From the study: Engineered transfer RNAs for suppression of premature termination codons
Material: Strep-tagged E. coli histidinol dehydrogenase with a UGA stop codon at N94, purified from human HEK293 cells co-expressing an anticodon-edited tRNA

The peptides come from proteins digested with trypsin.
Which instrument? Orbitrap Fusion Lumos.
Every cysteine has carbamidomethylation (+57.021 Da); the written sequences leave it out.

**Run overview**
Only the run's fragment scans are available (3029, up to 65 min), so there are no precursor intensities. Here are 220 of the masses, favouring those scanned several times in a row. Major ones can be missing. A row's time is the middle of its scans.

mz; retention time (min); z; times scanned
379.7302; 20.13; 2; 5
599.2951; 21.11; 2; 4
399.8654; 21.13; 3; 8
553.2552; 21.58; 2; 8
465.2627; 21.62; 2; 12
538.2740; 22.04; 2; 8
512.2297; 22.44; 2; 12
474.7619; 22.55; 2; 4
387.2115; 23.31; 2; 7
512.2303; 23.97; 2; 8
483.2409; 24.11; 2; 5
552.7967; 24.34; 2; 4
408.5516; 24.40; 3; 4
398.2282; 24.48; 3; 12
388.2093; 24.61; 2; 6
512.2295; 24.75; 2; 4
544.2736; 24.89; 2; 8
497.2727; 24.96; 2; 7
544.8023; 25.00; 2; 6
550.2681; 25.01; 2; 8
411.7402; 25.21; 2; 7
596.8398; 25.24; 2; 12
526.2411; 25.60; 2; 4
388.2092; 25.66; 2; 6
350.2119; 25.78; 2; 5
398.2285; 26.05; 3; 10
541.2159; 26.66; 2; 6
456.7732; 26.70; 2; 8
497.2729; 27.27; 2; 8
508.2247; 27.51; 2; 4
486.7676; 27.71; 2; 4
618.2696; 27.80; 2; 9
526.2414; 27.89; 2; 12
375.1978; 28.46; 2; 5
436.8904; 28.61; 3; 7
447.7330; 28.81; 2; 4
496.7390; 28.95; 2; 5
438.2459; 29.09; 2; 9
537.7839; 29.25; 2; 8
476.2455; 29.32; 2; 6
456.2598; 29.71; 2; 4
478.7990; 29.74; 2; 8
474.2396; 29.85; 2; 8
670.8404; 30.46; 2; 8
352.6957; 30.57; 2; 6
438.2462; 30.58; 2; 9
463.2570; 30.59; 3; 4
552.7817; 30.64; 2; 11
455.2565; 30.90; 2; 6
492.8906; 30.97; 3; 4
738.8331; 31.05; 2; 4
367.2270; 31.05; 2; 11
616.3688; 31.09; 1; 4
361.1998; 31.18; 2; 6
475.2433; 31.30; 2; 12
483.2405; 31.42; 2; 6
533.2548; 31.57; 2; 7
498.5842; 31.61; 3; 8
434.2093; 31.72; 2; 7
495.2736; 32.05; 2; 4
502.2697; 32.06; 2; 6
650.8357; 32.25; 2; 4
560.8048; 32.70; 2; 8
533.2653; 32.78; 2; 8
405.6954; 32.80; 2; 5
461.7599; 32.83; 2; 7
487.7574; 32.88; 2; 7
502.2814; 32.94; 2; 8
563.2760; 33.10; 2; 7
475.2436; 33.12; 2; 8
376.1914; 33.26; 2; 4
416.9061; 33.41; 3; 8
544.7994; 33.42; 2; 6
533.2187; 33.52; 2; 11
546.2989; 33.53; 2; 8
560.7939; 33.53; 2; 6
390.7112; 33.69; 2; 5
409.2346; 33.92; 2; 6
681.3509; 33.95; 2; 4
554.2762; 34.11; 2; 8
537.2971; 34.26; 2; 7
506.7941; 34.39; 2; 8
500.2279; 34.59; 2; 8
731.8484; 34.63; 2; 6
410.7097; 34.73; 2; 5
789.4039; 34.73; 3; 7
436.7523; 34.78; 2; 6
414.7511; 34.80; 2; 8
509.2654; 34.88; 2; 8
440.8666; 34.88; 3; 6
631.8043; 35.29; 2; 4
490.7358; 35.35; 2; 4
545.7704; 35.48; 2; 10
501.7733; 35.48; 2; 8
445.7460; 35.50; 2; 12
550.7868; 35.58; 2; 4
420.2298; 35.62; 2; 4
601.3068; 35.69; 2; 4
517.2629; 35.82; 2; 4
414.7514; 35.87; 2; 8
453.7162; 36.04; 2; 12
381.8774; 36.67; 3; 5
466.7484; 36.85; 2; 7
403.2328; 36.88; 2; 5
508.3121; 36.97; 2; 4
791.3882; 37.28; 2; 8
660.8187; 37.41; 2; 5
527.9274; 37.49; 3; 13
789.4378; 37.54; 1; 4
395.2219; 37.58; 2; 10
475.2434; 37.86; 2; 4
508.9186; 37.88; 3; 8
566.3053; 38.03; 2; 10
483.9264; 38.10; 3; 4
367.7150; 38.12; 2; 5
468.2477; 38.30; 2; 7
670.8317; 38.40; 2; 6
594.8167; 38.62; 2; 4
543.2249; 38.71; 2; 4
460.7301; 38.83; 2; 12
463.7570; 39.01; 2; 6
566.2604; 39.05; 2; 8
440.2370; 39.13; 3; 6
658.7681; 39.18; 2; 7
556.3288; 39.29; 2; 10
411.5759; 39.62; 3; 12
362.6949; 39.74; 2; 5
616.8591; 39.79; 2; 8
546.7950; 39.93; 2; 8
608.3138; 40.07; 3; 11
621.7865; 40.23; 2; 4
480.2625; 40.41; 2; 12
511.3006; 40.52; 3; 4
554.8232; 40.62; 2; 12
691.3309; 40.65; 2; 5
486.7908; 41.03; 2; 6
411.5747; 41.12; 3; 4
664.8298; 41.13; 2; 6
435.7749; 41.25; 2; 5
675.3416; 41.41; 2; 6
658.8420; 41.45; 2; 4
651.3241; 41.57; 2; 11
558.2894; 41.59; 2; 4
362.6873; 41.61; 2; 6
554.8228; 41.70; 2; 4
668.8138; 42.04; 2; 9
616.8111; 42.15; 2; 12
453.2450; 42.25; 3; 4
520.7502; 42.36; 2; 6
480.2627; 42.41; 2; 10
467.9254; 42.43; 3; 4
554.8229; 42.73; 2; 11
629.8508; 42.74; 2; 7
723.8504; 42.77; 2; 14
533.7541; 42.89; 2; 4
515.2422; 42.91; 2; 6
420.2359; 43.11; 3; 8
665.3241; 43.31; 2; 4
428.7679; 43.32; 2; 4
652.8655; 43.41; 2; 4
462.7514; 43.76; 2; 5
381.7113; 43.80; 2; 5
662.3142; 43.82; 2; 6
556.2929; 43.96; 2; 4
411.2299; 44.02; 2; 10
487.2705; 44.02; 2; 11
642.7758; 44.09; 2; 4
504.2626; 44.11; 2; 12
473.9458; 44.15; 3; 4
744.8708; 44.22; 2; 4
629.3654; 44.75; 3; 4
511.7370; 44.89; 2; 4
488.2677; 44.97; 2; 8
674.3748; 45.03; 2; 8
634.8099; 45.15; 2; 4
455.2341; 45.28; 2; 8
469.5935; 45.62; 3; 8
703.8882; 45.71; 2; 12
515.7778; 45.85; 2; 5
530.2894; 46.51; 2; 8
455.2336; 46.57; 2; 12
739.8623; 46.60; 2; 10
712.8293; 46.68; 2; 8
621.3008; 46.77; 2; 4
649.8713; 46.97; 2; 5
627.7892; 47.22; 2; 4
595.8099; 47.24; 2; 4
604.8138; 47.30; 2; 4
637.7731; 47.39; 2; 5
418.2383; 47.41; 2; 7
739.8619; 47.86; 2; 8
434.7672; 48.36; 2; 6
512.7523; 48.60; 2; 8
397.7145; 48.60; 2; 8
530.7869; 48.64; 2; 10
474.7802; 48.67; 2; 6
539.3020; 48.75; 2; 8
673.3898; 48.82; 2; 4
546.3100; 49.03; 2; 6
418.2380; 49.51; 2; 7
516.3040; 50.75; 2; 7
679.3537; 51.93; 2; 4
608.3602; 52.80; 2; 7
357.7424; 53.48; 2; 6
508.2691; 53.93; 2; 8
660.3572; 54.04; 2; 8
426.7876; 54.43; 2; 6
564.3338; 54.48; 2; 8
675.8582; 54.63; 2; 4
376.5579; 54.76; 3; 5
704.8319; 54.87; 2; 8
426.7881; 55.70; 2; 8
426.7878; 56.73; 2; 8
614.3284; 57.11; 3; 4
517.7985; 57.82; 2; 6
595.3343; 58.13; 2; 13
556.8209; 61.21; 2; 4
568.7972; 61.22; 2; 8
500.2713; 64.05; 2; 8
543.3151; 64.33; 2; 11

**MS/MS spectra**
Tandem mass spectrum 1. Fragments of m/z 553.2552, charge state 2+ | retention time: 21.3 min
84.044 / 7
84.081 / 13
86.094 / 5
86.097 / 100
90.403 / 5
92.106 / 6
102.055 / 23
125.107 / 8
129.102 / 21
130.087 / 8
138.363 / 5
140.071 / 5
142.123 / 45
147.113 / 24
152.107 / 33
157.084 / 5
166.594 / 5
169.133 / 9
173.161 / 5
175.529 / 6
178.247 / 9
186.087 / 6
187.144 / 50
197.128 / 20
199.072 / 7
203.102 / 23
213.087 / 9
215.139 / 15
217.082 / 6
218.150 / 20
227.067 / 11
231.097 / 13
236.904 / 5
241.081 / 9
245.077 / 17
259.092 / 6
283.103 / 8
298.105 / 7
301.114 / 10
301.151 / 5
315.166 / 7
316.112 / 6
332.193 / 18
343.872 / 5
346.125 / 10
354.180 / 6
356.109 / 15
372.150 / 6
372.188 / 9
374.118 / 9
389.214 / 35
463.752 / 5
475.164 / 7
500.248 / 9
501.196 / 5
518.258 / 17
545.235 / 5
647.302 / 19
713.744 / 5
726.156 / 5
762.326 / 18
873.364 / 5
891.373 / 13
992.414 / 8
Peak assignments:
immonium E-H2O 84.044
immonium K-NH3 84.081
immonium L/I 86.097
immonium E 102.055
y1-H2O 129.102
y1-NH3 130.087
y1 147.113
int(NA) 186.087
a2 187.144
b2-H2O 197.128
int(TE-CO) 203.102
int(TE-H2O) 213.087
b2 215.139
int(ED-CO) 217.082
y2 218.150
int(ED-H2O) 227.067
int(TE) 231.097
int(EE-H2O) 241.081
int(ED) 245.077
int(EE) 259.092
int(EGN-H2O) 283.103
int(EEG-H2O) 298.105
int(EGN) 301.114
y3-NH3 315.166
int(EEG) 316.112
y3 332.193
int(TED) 346.125
int(EDE-H2O) 356.109
int(EGNA) 372.150
y4-NH3 372.188
int(EDE) 374.118
y4 389.214
int(TEDE) 475.164
y5-H2O 500.248
y5 518.258
y6 647.302
y7 762.326
y8-H2O 873.364
y8 891.373
y9 992.414
Best match: LTEDEEGNAK, 0.99
Protein: Pyruvate dehydrogenase protein X component, mitochondrial (PDHX, O00330)

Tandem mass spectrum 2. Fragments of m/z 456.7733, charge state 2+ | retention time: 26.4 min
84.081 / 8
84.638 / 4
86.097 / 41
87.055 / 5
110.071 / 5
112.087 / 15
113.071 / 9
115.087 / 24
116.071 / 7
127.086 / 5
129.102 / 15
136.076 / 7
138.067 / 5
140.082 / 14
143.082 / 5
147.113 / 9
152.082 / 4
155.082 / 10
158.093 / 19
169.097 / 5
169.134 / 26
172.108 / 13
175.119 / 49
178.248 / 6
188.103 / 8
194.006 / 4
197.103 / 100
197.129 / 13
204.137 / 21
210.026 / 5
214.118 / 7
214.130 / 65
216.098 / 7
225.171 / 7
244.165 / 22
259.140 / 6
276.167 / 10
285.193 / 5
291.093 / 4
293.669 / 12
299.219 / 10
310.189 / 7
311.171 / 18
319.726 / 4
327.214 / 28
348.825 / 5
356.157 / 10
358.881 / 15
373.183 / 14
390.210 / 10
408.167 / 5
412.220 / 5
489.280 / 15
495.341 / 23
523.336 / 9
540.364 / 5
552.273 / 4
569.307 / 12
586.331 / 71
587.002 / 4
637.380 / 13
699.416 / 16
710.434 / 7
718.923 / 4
Peak assignments:
immonium L/I 86.097
immonium N 87.055
immonium R-NH3 112.087
y1-NH3 158.093
int(PV-CO) 169.134
y1 175.119
int(NT-CO) 188.103
b2-NH3 197.103
int(PV) 197.129
int(VN) 214.118
b2 214.130
int(NT) 216.098
y2-NH3 259.140
y2 276.167
y5++ 293.669
a3 299.219
b3-NH3 310.189
int(PVN) 311.171
b3 327.214
y3-NH3 373.183
y3 390.210
int(PVNT) 412.220
y4 489.280
a5 495.341
b5 523.336
y5-NH3 569.307
y5 586.331
b6 637.380
y6 699.416
Best match: GRIPVNTR, 0.99
Protein: Dihydrolipoyl dehydrogenase, mitochondrial (DLD, P09622)

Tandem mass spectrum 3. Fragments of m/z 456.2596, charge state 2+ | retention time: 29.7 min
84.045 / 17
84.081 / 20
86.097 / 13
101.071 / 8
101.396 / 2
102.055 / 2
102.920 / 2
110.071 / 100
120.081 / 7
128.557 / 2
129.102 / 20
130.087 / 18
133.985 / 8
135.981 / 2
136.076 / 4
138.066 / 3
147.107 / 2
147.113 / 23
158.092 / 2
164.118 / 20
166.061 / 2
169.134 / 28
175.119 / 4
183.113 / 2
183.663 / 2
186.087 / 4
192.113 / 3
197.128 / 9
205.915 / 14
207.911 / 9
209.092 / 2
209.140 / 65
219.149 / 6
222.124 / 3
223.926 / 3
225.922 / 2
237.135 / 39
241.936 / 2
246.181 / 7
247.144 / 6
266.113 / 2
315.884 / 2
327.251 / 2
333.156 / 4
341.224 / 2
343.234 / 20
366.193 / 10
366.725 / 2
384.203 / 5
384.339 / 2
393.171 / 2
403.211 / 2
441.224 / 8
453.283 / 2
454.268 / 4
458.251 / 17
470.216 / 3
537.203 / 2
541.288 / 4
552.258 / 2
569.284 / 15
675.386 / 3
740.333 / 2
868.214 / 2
Peak assignments:
immonium Q-NH3 84.045
immonium K-NH3 84.081
immonium Q 101.071
immonium H 110.071
immonium F 120.081
y1-H2O 129.102
y1-NH3 130.087
y1 147.113
int(GQ-CO) 158.092
int(PV-CO) 169.134
int(GQ) 186.087
int(PV) 197.128
a2 209.140
int(VF-CO) 219.149
b2 237.135
y2 246.181
int(VF) 247.144
int(FGQ) 333.156
y3 343.234
b3-H2O 366.193
b3 384.203
b4 441.224
y4-H2O 453.283
y4-NH3 454.268
a5 541.288
b5-NH3 552.258
b5 569.284
y6 675.386
Best match: HVFGQPVK, 0.99
Protein: Coronin-1B (CORO1B, Q9BR76)

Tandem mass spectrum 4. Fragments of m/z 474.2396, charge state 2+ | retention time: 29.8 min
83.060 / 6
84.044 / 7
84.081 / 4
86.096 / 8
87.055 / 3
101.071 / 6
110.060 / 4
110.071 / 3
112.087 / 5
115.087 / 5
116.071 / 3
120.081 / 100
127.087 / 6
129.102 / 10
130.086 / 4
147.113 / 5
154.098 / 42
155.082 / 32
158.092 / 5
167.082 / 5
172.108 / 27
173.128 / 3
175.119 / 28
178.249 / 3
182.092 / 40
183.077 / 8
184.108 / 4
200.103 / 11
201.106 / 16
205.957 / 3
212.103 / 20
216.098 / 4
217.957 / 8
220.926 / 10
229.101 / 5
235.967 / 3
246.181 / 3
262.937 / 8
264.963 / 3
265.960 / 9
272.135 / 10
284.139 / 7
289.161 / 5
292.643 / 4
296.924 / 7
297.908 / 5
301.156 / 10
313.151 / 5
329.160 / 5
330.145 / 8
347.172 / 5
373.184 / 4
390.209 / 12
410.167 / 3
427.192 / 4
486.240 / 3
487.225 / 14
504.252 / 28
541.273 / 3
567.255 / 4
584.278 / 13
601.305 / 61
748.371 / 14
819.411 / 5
Peak assignments:
immonium Q-NH3 84.044
immonium N 87.055
a1 101.071
immonium R-NH3 112.087
immonium F 120.081
y1-NH3 158.092
a2 172.108
y1 175.119
b2-H2O 182.092
b2-NH3 183.077
int(PN-CO) 184.108
b2 200.103
int(PN) 212.103
int(NT) 216.098
y2-NH3 272.135
y2 289.161
y5-NH3++ 292.643
y5++ 301.156
int(PNT) 313.151
b3-H2O 329.160
b3-NH3 330.145
b3 347.172
y3-NH3 373.184
y3 390.209
int(PNTN) 427.192
y4-H2O 486.240
y4-NH3 487.225
y4 504.252
y5-NH3 584.278
y5 601.305
y6 748.371
y7 819.411
Best match: QAFPNTNR, 0.99
Protein: Elongation factor 1-gamma (EEF1G, P26641)

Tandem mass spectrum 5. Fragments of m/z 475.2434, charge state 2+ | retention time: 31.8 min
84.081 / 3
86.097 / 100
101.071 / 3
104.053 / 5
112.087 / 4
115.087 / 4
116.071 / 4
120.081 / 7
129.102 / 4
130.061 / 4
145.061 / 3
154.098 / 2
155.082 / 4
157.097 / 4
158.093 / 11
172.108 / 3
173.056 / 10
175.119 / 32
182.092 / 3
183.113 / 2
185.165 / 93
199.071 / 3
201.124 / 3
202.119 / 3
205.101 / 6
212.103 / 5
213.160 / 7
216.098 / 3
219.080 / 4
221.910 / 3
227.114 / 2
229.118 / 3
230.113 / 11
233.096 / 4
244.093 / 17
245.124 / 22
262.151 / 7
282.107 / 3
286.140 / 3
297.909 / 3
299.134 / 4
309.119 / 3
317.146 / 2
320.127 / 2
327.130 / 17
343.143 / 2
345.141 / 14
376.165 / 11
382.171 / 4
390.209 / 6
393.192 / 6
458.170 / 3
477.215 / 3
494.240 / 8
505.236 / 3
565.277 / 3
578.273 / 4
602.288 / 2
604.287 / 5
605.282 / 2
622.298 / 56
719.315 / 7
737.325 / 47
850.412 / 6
Peak assignments:
immonium L/I 86.097
immonium M 104.053
immonium R-NH3 112.087
int(DG-CO) 145.061
y1-NH3 158.093
int(DG) 173.056
y1 175.119
a2 185.165
int(ID-CO) 201.124
int(TM-CO) 205.101
int(GAT-H2O) 212.103
b2 213.160
int(MS) 219.080
int(ID) 229.118
int(GAT) 230.113
int(TM) 233.096
int(DGA) 244.093
y2-NH3 245.124
y2 262.151
int(IDG) 286.140
int(TMS) 320.127
int(DGAT) 345.141
y3-NH3 376.165
y3 393.192
y4-NH3 477.215
y4 494.240
y5 565.277
y6-H2O 604.287
y6-H2O 13C 605.282
y6 622.298
y7-H2O 719.315
y7 737.325
y8 850.412
Best match: VIDGATMSR, 0.99
Protein: Lipoamide acyltransferase component of branched-chain alpha-keto acid dehydrogenase complex, mitochondrial (DBT, P11182)

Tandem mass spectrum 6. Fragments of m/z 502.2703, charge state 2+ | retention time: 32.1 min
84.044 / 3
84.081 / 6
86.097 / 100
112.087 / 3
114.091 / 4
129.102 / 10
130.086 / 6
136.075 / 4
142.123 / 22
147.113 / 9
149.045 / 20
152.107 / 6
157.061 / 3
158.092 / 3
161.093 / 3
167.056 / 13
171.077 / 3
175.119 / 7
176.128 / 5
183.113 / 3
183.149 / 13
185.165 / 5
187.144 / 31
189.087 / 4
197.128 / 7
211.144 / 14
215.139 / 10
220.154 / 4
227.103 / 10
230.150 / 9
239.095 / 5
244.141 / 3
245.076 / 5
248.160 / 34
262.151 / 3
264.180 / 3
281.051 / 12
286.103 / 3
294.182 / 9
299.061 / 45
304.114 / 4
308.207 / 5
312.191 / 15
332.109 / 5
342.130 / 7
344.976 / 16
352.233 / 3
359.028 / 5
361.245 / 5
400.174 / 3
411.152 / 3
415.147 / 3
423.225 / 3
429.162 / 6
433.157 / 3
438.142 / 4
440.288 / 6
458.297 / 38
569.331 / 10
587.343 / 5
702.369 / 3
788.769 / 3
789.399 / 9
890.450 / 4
Peak assignments:
immonium E-H2O 84.044
immonium K-NH3 84.081
immonium L/I 86.097
y1-H2O 129.102
y1-NH3 130.086
y1 147.113
int(TS-CO) 161.093
int(TS-H2O) 171.077
int(PL-CO) 183.149
a2 187.144
int(TS) 189.087
b2-H2O 197.128
int(PL) 211.144
b2 215.139
int(EP) 227.103
y2-H2O 230.150
int(DE) 245.076
y2 248.160
int(TSD-H2O) 286.103
int(PLT-H2O) 294.182
int(TSD) 304.114
int(PLT) 312.191
int(SDE) 332.109
int(DEP) 342.130
y3 361.245
int(SDEP) 429.162
int(TSDE) 433.157
y4-H2O 440.288
y4 458.297
y5-H2O 569.331
y5 587.343
y6 702.369
y7 789.399
y8 890.450
Best match: ITSDEPLTK, 0.99
Protein: Ataxin-10 (ATXN10, Q9UBB4)

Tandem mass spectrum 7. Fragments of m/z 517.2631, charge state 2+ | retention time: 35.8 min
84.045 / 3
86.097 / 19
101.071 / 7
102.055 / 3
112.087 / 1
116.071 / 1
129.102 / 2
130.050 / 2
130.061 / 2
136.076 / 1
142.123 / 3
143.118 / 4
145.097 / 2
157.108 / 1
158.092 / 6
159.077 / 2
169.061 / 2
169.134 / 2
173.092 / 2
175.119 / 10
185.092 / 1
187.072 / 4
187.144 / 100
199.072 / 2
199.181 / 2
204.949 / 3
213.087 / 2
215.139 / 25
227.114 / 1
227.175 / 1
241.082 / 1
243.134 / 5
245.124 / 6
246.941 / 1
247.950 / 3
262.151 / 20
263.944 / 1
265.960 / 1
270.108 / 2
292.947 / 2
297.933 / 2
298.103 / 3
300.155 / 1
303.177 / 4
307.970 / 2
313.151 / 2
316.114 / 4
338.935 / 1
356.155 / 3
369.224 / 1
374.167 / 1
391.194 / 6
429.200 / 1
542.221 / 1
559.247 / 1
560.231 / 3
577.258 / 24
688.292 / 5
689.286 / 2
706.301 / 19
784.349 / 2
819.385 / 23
Peak assignments:
immonium E-H2O 84.045
immonium L/I 86.097
immonium E 102.055
immonium R-NH3 112.087
y1-H2O 157.108
y1-NH3 158.092
int(EG-CO) 159.077
int(EG-H2O) 169.061
y1 175.119
int(EG) 187.072
a2 187.144
int(LL-CO) 199.181
b2 215.139
int(LL) 227.175
int(LE) 243.134
y2-NH3 245.124
y2 262.151
int(EGE-H2O) 298.103
int(LEG) 300.155
int(EGE) 316.114
y3-NH3 374.167
y3 391.194
int(LEGE) 429.200
y5-H2O 559.247
y5-NH3 560.231
y5 577.258
y6-H2O 688.292
y6-H2O 13C 689.286
y6 706.301
y7 819.385
Best match: TLLEGEESR, 0.99
Protein: Keratin, type II cytoskeletal 1 (KRT1, P04264) (or a close relative), a common contaminant

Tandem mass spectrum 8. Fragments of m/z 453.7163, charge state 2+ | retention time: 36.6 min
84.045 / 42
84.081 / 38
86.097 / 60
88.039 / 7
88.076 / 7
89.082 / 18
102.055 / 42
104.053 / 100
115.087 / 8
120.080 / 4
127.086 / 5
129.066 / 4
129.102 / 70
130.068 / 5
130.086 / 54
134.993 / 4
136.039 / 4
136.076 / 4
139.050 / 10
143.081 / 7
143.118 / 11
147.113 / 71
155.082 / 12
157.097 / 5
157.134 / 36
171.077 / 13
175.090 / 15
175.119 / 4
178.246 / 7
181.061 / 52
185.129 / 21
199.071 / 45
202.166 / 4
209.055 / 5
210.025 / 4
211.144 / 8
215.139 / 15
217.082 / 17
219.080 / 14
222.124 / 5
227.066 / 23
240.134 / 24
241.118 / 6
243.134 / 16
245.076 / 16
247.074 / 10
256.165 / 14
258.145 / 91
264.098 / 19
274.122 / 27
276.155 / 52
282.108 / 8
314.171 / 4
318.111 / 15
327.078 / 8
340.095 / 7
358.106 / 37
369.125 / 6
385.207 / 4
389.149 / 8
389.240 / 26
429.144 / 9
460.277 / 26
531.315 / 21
Peak assignments:
immonium E-H2O 84.045
immonium K-NH3 84.081
immonium L/I 86.097
immonium D 88.039
a1 102.055
immonium M 104.053
int(AA-CO) 115.087
y1-H2O 129.102
y1-NH3 130.086
int(AA) 143.081
y1 147.113
int(AL-CO) 157.134
int(AL) 185.129
int(LE-CO) 215.139
a2 217.082
int(DM-CO) 219.080
b2-H2O 227.066
int(LE) 243.134
b2 245.076
int(DM) 247.074
int(AAL) 256.165
y2-H2O 258.145
int(MAA) 274.122
y2 276.155
int(ALE) 314.171
int(DMA) 318.111
b3-H2O 358.106
int(AALE) 385.207
int(DMAA) 389.149
y3 389.240
b4-H2O 429.144
y4 460.277
y5 531.315
Best match: EDMAALEK, 0.99
Protein: Tubulin alpha-1B chain (TUBA1B, P68363) (or a close relative)

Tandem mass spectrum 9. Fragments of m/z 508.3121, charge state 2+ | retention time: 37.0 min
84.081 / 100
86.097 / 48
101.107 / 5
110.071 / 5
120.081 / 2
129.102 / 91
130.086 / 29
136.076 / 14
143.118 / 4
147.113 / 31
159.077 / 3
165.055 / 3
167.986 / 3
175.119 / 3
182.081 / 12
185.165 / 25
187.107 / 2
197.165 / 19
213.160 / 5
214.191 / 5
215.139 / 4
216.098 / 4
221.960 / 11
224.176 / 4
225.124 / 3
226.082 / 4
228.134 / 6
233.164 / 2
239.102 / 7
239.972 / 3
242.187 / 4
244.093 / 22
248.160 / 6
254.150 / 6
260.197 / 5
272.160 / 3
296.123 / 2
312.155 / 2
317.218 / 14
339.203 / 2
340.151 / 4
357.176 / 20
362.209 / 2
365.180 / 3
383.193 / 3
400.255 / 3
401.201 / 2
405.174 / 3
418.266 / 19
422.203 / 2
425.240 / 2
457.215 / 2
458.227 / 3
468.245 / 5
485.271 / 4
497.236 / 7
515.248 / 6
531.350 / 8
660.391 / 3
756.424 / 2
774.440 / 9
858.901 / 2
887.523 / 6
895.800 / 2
Peak assignments:
immonium K-NH3 84.081
immonium L/I 86.097
a1 101.107
y1-H2O 129.102
y1-NH3 130.086
y1 147.113
a2 214.191
b2-H2O 224.176
b2 242.187
int(LTG-H2O) 254.150
y2 260.197
int(LTG) 272.160
y3 317.218
b3-NH3 339.203
int(INE) 357.176
y4-H2O 400.255
int(ELTG) 401.201
y4 418.266
int(NELT) 458.227
b4-NH3 468.245
b4 485.271
y5 531.350
y6 660.391
b7 756.424
y7 774.440
y8 887.523
Best match: KINELTGIK, 0.99
Protein: 26S proteasome regulatory subunit 7 (PSMC2, P35998)

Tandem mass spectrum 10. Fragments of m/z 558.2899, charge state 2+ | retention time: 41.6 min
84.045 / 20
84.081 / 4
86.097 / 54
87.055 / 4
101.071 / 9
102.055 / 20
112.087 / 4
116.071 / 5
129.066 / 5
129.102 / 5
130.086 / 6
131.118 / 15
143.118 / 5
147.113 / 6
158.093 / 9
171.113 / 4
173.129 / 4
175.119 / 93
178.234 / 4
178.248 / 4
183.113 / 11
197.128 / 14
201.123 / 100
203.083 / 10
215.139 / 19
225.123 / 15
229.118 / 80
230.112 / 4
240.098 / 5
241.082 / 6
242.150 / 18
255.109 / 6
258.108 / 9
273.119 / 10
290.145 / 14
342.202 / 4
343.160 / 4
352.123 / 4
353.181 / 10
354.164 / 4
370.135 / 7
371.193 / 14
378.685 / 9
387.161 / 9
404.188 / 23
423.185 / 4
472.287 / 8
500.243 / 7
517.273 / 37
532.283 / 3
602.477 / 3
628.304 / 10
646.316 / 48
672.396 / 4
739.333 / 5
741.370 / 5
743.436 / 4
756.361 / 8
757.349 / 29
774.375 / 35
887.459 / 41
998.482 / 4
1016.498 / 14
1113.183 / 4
Peak assignments:
immonium E-H2O 84.045
immonium L/I 86.097
immonium N 87.055
immonium Q 101.071
immonium E 102.055
immonium R-NH3 112.087
y1-NH3 158.093
y1 175.119
a2 201.123
b2 229.118
int(QE-CO) 230.112
int(QE-H2O) 240.098
int(LQ) 242.150
int(QE) 258.108
y2-NH3 273.119
y2 290.145
b3 342.202
int(LND) 343.160
int(ELQ-H2O) 353.181
int(ELQ) 371.193
y6-H2O++ 378.685
y3-NH3 387.161
y3 404.188
y4-NH3 500.243
y4 517.273
y5-H2O 628.304
y5 646.316
y6-H2O 756.361
y6-NH3 757.349
y6 774.375
y7 887.459
y8-H2O 998.482
y8 1016.498
Best match: VELQELNDR, 0.99
Protein: Vimentin (VIM, P08670) (or a close relative)

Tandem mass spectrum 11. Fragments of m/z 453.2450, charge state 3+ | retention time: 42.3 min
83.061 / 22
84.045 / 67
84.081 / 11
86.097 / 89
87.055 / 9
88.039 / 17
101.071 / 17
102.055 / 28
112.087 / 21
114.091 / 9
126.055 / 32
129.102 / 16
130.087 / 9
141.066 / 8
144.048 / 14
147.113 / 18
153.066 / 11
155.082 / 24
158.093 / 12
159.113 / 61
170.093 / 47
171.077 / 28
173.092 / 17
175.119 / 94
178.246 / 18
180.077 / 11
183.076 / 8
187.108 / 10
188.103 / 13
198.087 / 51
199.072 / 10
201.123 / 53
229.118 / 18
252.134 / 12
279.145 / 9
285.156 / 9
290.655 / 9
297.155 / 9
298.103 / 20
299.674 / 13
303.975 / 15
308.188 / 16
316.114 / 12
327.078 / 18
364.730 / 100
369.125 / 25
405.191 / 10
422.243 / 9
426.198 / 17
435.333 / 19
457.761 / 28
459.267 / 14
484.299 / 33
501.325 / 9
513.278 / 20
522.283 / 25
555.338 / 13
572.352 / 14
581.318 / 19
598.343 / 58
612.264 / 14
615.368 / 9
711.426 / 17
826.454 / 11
Peak assignments:
immonium E-H2O 84.045
immonium L/I 86.097
immonium N 87.055
immonium D 88.039
a1 101.071
immonium E 102.055
immonium R-NH3 112.087
y1-NH3 158.093
int(SV-CO) 159.113
y1 175.119
int(SV) 187.108
a2 188.103
b2-H2O 198.087
b2-NH3 199.072
int(VE-CO) 201.123
int(VE) 229.118
int(ING) 285.156
b3-H2O 297.155
int(EAD-H2O) 298.103
y5-NH3++ 299.674
y5++ 308.188
int(EAD) 316.114
y6++ 364.730
y7++ 422.243
b4-H2O 426.198
y8++ 457.761
y4-NH3 484.299
y4 501.325
y9-H2O++ 513.278
y9++ 522.283
y5-NH3 598.343
b6-H2O 612.264
y5 615.368
y6-NH3 711.426
y7-NH3 826.454
Best match: QSVEADINGLRR, 0.99
Protein: Keratin, type I cytoskeletal 10 (KRT10, P13645) (or a close relative), a common contaminant

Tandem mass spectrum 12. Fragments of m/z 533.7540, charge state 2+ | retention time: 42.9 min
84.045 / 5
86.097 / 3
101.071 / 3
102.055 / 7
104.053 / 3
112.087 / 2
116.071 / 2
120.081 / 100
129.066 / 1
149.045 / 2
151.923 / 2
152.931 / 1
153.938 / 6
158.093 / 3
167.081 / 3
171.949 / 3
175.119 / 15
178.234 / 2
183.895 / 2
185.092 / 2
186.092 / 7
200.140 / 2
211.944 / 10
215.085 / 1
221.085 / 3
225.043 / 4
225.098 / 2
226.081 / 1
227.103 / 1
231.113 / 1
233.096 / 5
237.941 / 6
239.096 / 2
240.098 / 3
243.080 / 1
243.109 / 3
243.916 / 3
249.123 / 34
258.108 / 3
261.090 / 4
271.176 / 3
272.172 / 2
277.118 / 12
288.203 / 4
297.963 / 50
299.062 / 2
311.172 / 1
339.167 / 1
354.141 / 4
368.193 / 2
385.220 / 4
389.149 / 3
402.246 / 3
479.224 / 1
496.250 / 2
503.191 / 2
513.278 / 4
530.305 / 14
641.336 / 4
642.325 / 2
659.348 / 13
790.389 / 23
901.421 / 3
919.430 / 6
Peak assignments:
immonium E-H2O 84.045
immonium L/I 86.097
immonium Q 101.071
immonium E 102.055
immonium M 104.053
immonium R-NH3 112.087
immonium F 120.081
y1-NH3 158.093
y1 175.119
int(EM-CO) 233.096
int(EQ-H2O) 240.098
int(EM-H2O) 243.080
int(QN) 243.109
a2 249.123
int(EQ) 258.108
int(EM) 261.090
y2-NH3 271.176
b2 277.118
y2 288.203
y3-NH3 385.220
int(MEQ) 389.149
y3 402.246
int(MEQN) 503.191
y4-NH3 513.278
y4 530.305
y5-H2O 641.336
y5-NH3 642.325
y5 659.348
y6 790.389
y7-H2O 901.421
y7 919.430
Best match: FEMEQNLR, 0.99
Protein: Keratin, type I cytoskeletal 9 (KRT9, P35527) (or a close relative), a common contaminant

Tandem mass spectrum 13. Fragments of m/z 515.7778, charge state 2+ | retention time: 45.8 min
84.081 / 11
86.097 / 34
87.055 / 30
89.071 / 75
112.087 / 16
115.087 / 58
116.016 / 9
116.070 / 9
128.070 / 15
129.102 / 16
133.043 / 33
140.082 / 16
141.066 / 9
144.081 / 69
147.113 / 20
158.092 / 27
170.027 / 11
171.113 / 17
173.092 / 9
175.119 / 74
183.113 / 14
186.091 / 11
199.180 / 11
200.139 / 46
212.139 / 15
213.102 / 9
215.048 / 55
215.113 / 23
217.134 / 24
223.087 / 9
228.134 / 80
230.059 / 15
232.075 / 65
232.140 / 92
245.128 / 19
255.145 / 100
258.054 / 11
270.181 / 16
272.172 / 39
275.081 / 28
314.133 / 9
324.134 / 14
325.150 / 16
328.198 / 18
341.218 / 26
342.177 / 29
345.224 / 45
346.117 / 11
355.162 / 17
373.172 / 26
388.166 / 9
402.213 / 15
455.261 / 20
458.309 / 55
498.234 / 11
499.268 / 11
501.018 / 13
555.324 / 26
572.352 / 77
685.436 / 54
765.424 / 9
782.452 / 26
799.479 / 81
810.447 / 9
Peak assignments:
immonium L/I 86.097
immonium N 87.055
immonium R-NH3 112.087
immonium C(cam) 133.043
y1-NH3 158.092
y1 175.119
y2-NH3 215.113
b2 232.075
y2 232.140
y3-NH3 328.198
int(LNL) 341.218
int(NLN) 342.177
y3 345.224
b3 346.117
int(CNL) 388.166
int(NLNL) 455.261
y4 458.309
y5-NH3 555.324
y5 572.352
y6 685.436
y7-NH3 782.452
y7 799.479
Best match: ACNLNLIGR, 0.99
Protein: Protein cereblon (CRBN, Q96SW2)

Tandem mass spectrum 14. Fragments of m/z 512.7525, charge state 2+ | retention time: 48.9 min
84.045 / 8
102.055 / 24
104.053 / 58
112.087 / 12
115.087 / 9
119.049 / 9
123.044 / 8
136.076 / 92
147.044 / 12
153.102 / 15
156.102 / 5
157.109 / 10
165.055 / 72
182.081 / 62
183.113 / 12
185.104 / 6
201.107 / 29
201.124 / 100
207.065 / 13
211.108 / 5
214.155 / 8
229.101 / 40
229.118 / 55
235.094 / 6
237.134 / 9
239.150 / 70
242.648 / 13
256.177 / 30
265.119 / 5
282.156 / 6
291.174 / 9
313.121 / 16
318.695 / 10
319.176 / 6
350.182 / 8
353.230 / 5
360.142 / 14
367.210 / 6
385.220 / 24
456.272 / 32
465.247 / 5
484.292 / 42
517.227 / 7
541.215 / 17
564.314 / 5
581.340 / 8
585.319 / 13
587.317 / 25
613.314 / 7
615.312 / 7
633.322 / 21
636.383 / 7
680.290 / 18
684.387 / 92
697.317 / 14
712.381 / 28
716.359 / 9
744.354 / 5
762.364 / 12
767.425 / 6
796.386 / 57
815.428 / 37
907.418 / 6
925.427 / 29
Peak assignments:
immonium E-H2O 84.045
immonium E 102.055
immonium M 104.053
immonium R-NH3 112.087
immonium Y 136.076
y1 182.081
int(PM-CO) 201.107
a2 201.124
b2-H2O 211.108
int(PM) 229.101
b2 229.118
b4++ 242.648
int(VR) 256.177
b5++ 291.174
y2 313.121
int(VRP) 353.230
int(PMM) 360.142
int(EVR-H2O) 367.210
int(EVR) 385.220
b4 484.292
y4 541.215
b5-NH3 564.314
b5 581.340
y5-NH3 680.290
a6 684.387
y5 697.317
b6 712.381
y6 796.386
y7-H2O 907.418
y7 925.427
Best match: VEVRPMMY, 0.99
Protein: Dihydrolipoyllysine-residue succinyltransferase component of 2-oxoglutarate dehydrogenase complex, mitochondrial (DLST, P36957)

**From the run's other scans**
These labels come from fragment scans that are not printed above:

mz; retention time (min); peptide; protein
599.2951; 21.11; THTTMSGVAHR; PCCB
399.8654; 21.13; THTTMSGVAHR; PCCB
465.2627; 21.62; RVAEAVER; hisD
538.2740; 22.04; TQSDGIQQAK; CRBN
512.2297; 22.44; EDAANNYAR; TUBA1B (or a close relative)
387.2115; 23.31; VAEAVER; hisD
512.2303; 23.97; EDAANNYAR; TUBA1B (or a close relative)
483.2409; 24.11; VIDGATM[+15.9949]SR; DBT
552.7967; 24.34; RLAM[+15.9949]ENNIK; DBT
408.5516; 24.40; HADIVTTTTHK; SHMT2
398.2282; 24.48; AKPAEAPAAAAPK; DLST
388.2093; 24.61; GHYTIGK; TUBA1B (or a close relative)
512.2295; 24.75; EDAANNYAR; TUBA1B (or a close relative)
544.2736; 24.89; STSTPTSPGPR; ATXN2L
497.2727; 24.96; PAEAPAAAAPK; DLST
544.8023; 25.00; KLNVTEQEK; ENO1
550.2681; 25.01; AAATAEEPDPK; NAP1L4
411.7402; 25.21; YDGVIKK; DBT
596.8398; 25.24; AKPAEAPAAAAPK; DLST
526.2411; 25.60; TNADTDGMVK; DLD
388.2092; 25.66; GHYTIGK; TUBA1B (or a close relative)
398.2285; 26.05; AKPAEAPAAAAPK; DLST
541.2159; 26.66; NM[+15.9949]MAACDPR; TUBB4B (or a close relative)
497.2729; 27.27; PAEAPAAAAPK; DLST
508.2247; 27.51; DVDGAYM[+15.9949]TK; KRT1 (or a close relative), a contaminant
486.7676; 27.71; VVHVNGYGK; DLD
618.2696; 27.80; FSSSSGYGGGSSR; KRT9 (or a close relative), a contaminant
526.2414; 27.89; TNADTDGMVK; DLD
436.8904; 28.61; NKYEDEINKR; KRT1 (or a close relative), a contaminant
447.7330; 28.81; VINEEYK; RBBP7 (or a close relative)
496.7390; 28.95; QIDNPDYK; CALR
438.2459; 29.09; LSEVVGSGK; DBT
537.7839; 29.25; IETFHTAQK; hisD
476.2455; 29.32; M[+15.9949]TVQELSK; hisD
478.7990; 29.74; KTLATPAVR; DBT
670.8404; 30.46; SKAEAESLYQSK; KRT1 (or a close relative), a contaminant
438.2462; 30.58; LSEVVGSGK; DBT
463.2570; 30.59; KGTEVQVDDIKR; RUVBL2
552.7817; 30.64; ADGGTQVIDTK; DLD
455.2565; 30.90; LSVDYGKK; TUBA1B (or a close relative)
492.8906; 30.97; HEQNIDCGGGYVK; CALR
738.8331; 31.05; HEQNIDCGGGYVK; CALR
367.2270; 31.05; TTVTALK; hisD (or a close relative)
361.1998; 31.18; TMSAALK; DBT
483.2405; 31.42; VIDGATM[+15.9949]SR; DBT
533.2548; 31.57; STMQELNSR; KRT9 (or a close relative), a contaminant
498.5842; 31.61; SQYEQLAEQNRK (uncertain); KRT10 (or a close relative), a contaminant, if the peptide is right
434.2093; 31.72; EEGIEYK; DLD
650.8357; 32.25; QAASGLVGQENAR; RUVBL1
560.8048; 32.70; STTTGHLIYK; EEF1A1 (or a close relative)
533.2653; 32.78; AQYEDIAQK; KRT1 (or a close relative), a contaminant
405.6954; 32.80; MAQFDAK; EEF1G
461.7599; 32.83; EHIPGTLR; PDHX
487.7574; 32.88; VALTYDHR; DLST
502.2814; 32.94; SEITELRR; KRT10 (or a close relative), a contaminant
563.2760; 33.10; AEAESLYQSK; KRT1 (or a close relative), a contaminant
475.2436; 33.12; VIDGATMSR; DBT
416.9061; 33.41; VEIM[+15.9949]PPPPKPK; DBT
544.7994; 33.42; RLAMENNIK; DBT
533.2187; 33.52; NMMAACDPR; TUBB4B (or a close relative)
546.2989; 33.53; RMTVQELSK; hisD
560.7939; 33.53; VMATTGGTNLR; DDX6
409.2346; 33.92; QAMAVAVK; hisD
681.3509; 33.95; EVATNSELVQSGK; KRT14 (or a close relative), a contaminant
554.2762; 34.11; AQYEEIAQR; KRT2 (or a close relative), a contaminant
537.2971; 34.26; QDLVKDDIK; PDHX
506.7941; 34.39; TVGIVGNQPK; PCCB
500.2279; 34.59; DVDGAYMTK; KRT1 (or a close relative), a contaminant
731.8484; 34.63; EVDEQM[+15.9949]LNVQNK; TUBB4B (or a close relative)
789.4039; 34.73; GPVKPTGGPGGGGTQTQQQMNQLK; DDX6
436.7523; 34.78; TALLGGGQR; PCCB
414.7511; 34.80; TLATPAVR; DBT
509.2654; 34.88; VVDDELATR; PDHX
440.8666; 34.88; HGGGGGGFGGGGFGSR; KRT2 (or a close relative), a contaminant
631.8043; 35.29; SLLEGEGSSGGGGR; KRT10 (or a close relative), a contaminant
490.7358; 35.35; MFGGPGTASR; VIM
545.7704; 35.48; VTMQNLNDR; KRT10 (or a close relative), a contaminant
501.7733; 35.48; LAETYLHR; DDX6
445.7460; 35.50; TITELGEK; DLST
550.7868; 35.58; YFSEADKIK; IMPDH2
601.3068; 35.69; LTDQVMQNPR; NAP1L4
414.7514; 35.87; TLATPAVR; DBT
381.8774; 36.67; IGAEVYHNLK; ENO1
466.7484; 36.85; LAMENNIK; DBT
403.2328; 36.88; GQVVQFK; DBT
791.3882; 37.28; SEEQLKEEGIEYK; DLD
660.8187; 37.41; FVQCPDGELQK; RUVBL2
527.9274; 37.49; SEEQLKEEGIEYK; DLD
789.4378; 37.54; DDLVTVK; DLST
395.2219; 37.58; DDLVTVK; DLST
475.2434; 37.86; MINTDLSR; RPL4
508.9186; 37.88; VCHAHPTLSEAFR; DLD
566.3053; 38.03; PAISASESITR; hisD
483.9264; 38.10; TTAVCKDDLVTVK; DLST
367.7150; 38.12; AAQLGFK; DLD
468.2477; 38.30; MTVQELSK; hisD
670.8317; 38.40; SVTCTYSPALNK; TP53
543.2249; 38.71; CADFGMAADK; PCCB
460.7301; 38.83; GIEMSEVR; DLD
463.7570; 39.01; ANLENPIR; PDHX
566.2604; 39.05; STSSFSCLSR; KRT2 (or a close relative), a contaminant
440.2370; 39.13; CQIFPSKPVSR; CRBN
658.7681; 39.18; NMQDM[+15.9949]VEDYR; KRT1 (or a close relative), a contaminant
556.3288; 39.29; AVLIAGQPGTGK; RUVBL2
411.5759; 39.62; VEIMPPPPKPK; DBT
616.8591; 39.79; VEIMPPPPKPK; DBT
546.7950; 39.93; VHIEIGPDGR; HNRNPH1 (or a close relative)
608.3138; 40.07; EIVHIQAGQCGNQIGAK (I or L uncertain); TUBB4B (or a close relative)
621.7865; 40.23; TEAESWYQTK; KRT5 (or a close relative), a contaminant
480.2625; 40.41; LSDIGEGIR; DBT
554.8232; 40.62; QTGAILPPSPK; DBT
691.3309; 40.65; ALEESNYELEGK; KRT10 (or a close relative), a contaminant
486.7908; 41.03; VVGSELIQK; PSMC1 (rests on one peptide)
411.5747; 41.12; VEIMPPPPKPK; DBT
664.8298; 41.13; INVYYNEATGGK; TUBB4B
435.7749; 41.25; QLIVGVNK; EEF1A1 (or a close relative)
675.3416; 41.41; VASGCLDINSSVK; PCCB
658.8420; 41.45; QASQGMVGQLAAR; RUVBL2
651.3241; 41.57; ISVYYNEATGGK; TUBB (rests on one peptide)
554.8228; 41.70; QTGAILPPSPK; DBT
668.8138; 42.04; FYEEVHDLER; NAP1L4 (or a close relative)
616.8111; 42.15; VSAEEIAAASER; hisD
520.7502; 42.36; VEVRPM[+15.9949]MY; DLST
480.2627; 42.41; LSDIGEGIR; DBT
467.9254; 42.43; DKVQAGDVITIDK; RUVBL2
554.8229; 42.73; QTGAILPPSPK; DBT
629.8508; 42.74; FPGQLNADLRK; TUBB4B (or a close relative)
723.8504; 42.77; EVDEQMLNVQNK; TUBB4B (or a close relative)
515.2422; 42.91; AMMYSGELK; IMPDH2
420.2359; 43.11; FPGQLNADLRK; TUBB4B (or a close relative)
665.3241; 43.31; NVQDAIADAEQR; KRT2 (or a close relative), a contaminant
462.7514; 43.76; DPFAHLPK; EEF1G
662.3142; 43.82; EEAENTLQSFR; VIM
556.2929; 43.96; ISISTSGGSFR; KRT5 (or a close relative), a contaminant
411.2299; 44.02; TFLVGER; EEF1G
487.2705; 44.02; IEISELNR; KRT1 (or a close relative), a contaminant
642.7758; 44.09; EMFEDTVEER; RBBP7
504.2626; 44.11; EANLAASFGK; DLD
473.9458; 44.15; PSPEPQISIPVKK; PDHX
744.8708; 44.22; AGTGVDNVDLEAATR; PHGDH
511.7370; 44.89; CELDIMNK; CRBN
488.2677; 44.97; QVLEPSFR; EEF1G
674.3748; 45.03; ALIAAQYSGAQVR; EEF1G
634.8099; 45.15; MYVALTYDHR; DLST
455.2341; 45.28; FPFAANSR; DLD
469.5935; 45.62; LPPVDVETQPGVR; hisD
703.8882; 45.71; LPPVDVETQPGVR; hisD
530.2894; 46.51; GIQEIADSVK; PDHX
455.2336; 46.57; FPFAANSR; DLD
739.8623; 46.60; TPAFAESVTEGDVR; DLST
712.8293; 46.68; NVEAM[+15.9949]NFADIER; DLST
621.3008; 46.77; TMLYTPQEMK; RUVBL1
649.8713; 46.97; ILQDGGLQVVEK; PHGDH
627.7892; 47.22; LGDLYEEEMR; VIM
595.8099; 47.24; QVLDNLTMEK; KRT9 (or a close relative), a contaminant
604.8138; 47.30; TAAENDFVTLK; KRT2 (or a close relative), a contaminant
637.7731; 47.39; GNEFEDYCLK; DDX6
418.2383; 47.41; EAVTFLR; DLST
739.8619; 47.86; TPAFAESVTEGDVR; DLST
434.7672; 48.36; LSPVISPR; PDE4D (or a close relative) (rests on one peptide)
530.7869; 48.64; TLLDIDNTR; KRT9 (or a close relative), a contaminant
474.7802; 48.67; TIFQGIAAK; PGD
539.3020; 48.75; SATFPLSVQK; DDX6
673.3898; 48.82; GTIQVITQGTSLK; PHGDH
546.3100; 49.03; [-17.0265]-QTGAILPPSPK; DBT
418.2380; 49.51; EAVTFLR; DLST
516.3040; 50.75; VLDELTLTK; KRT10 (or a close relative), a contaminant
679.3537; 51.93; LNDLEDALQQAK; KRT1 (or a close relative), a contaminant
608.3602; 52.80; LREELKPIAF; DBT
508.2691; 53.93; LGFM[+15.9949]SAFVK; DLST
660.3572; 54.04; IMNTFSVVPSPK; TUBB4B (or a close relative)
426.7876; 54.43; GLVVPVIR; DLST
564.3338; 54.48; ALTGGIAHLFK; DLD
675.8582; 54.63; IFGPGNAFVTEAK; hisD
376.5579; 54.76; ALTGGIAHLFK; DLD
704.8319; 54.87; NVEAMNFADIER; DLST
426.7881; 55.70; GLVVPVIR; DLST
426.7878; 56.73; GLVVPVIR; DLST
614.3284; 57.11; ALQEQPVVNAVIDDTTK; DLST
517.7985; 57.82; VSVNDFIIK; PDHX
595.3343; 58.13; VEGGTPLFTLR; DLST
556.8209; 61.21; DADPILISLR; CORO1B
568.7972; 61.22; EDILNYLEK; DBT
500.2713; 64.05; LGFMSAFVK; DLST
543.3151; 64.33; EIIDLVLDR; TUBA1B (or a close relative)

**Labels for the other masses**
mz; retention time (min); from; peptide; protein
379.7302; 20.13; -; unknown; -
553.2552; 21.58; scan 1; LTEDEEGNAK; PDHX
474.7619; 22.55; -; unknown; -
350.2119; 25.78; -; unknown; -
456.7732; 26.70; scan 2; GRIPVNTR; DLD
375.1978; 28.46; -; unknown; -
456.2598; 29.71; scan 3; HVFGQPVK; CORO1B
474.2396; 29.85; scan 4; QAFPNTNR; EEF1G
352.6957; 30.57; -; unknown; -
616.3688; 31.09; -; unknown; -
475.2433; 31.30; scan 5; VIDGATMSR; DBT
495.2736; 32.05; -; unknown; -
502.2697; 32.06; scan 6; ITSDEPLTK; ATXN10
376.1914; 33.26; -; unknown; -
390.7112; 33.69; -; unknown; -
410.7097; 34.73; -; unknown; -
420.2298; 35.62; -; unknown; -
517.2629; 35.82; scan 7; TLLEGEESR; KRT1 (or a close relative), a contaminant
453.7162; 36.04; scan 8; EDMAALEK; TUBA1B (or a close relative)
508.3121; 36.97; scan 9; KINELTGIK; PSMC2
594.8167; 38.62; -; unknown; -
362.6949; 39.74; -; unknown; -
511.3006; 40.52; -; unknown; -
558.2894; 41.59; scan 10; VELQELNDR; VIM (or a close relative)
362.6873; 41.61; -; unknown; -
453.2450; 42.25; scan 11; QSVEADINGLRR; KRT10 (or a close relative), a contaminant
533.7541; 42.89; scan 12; FEMEQNLR; KRT9 (or a close relative), a contaminant
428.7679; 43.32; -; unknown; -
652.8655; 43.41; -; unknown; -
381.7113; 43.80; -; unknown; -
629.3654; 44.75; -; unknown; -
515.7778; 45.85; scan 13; ACNLNLIGR; CRBN
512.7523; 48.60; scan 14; VEVRPMMY; DLST
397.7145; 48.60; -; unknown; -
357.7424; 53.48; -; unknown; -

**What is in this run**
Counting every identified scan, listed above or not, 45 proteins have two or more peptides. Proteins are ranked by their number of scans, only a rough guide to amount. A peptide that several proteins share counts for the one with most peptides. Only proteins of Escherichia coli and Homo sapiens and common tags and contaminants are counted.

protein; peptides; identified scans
Lipoamide acyltransferase component of branched-chain alpha-keto acid dehydrogenase complex, mitochondrial (DBT, P11182); 23; 234
Dihydrolipoyllysine-residue succinyltransferase component of 2-oxoglutarate dehydrogenase complex, mitochondrial (DLST, P36957); 21; 219
Tubulin beta-4B chain (TUBB4B, P68371); 13; 176
Dihydrolipoyl dehydrogenase, mitochondrial (DLD, P09622); 17; 174
Keratin, type II cytoskeletal 1 (KRT1, P04264), a common contaminant; 24; 126
Tubulin alpha-1B chain (TUBA1B, P68363) (or a close relative); 18; 123
Histidinol dehydrogenase (hisD, P06988, Escherichia coli); 16; 114
Keratin, type I cytoskeletal 10 (KRT10, P13645), a common contaminant; 18; 88
Keratin, type I cytoskeletal 9 (KRT9, P35527), a common contaminant; 17; 77
Propionyl-CoA carboxylase beta chain, mitochondrial (PCCB, P05166); 16; 74
Keratin, type II cytoskeletal 2 epidermal (KRT2, P35908), a common contaminant; 17; 73
Pyruvate dehydrogenase protein X component, mitochondrial (PDHX, O00330); 15; 73
Vimentin (VIM, P08670); 20; 68
Probable ATP-dependent RNA helicase DDX6 (DDX6, P26196); 14; 64
Elongation factor 1-gamma (EEF1G, P26641); 9; 64
RuvB-like 2 (RUVBL2, Q9Y230); 12; 57
RuvB-like 1 (RUVBL1, Q9Y265); 10; 39
Elongation factor 1-alpha 1 (EEF1A1, P68104) (or a close relative); 6; 38
Trypsin (P00761, Sus scrofa), a common contaminant; 3; 38
26S proteasome regulatory subunit 7 (PSMC2, P35998); 12; 36
Protein cereblon (CRBN, Q96SW2); 8; 35
Alpha-enolase (ENO1, P06733); 9; 32
D-3-phosphoglycerate dehydrogenase (PHGDH, O43175); 8; 30
Histone-binding protein RBBP7 (RBBP7, Q16576); 8; 30
Nucleosome assembly protein 1-like 4 (NAP1L4, Q99733); 5; 30
Serine hydroxymethyltransferase, mitochondrial (SHMT2, P34897); 9; 27
Inosine-5'-monophosphate dehydrogenase 2 (IMPDH2, P12268); 8; 22
Coronin-1B (CORO1B, Q9BR76); 8; 21
Keratin, type II cytoskeletal 5 (KRT5, P13647), a common contaminant; 7; 20
Calreticulin (CALR, P27797); 4; 20
Rab GDP dissociation inhibitor beta (GDI2, P50395); 6; 17
6-phosphogluconate dehydrogenase, decarboxylating (PGD, P52209); 5; 17
Cellular tumor antigen p53 (TP53, P04637); 4; 15
Heterogeneous nuclear ribonucleoprotein H (HNRNPH1, P31943) (or a close relative); 3; 15
Ataxin-10 (ATXN10, Q9UBB4); 5; 12
Ataxin-2-like protein (ATXN2L, Q8WWM7); 2; 11
Eukaryotic translation initiation factor 3 subunit F (EIF3F, O00303); 3; 10
Keratin, type I cytoskeletal 14 (KRT14, P02533), a common contaminant; 3; 10
Keratin, type I cytoskeletal 16 (KRT16, P08779) (or a close relative), a common contaminant; 3; 9
Heterogeneous nuclear ribonucleoprotein K (HNRNPK, P61978); 3; 8
26S proteasome regulatory subunit 6A (PSMC3, P17980); 3; 8
Septin-6 (SEPTIN6, Q14141) (or a close relative); 3; 8
Large ribosomal subunit protein uL4 (RPL4, P36578); 2; 7
Lupus La protein (SSB, P05455); 2; 5
Rab GDP dissociation inhibitor alpha (GDI1, P31150); 2; 4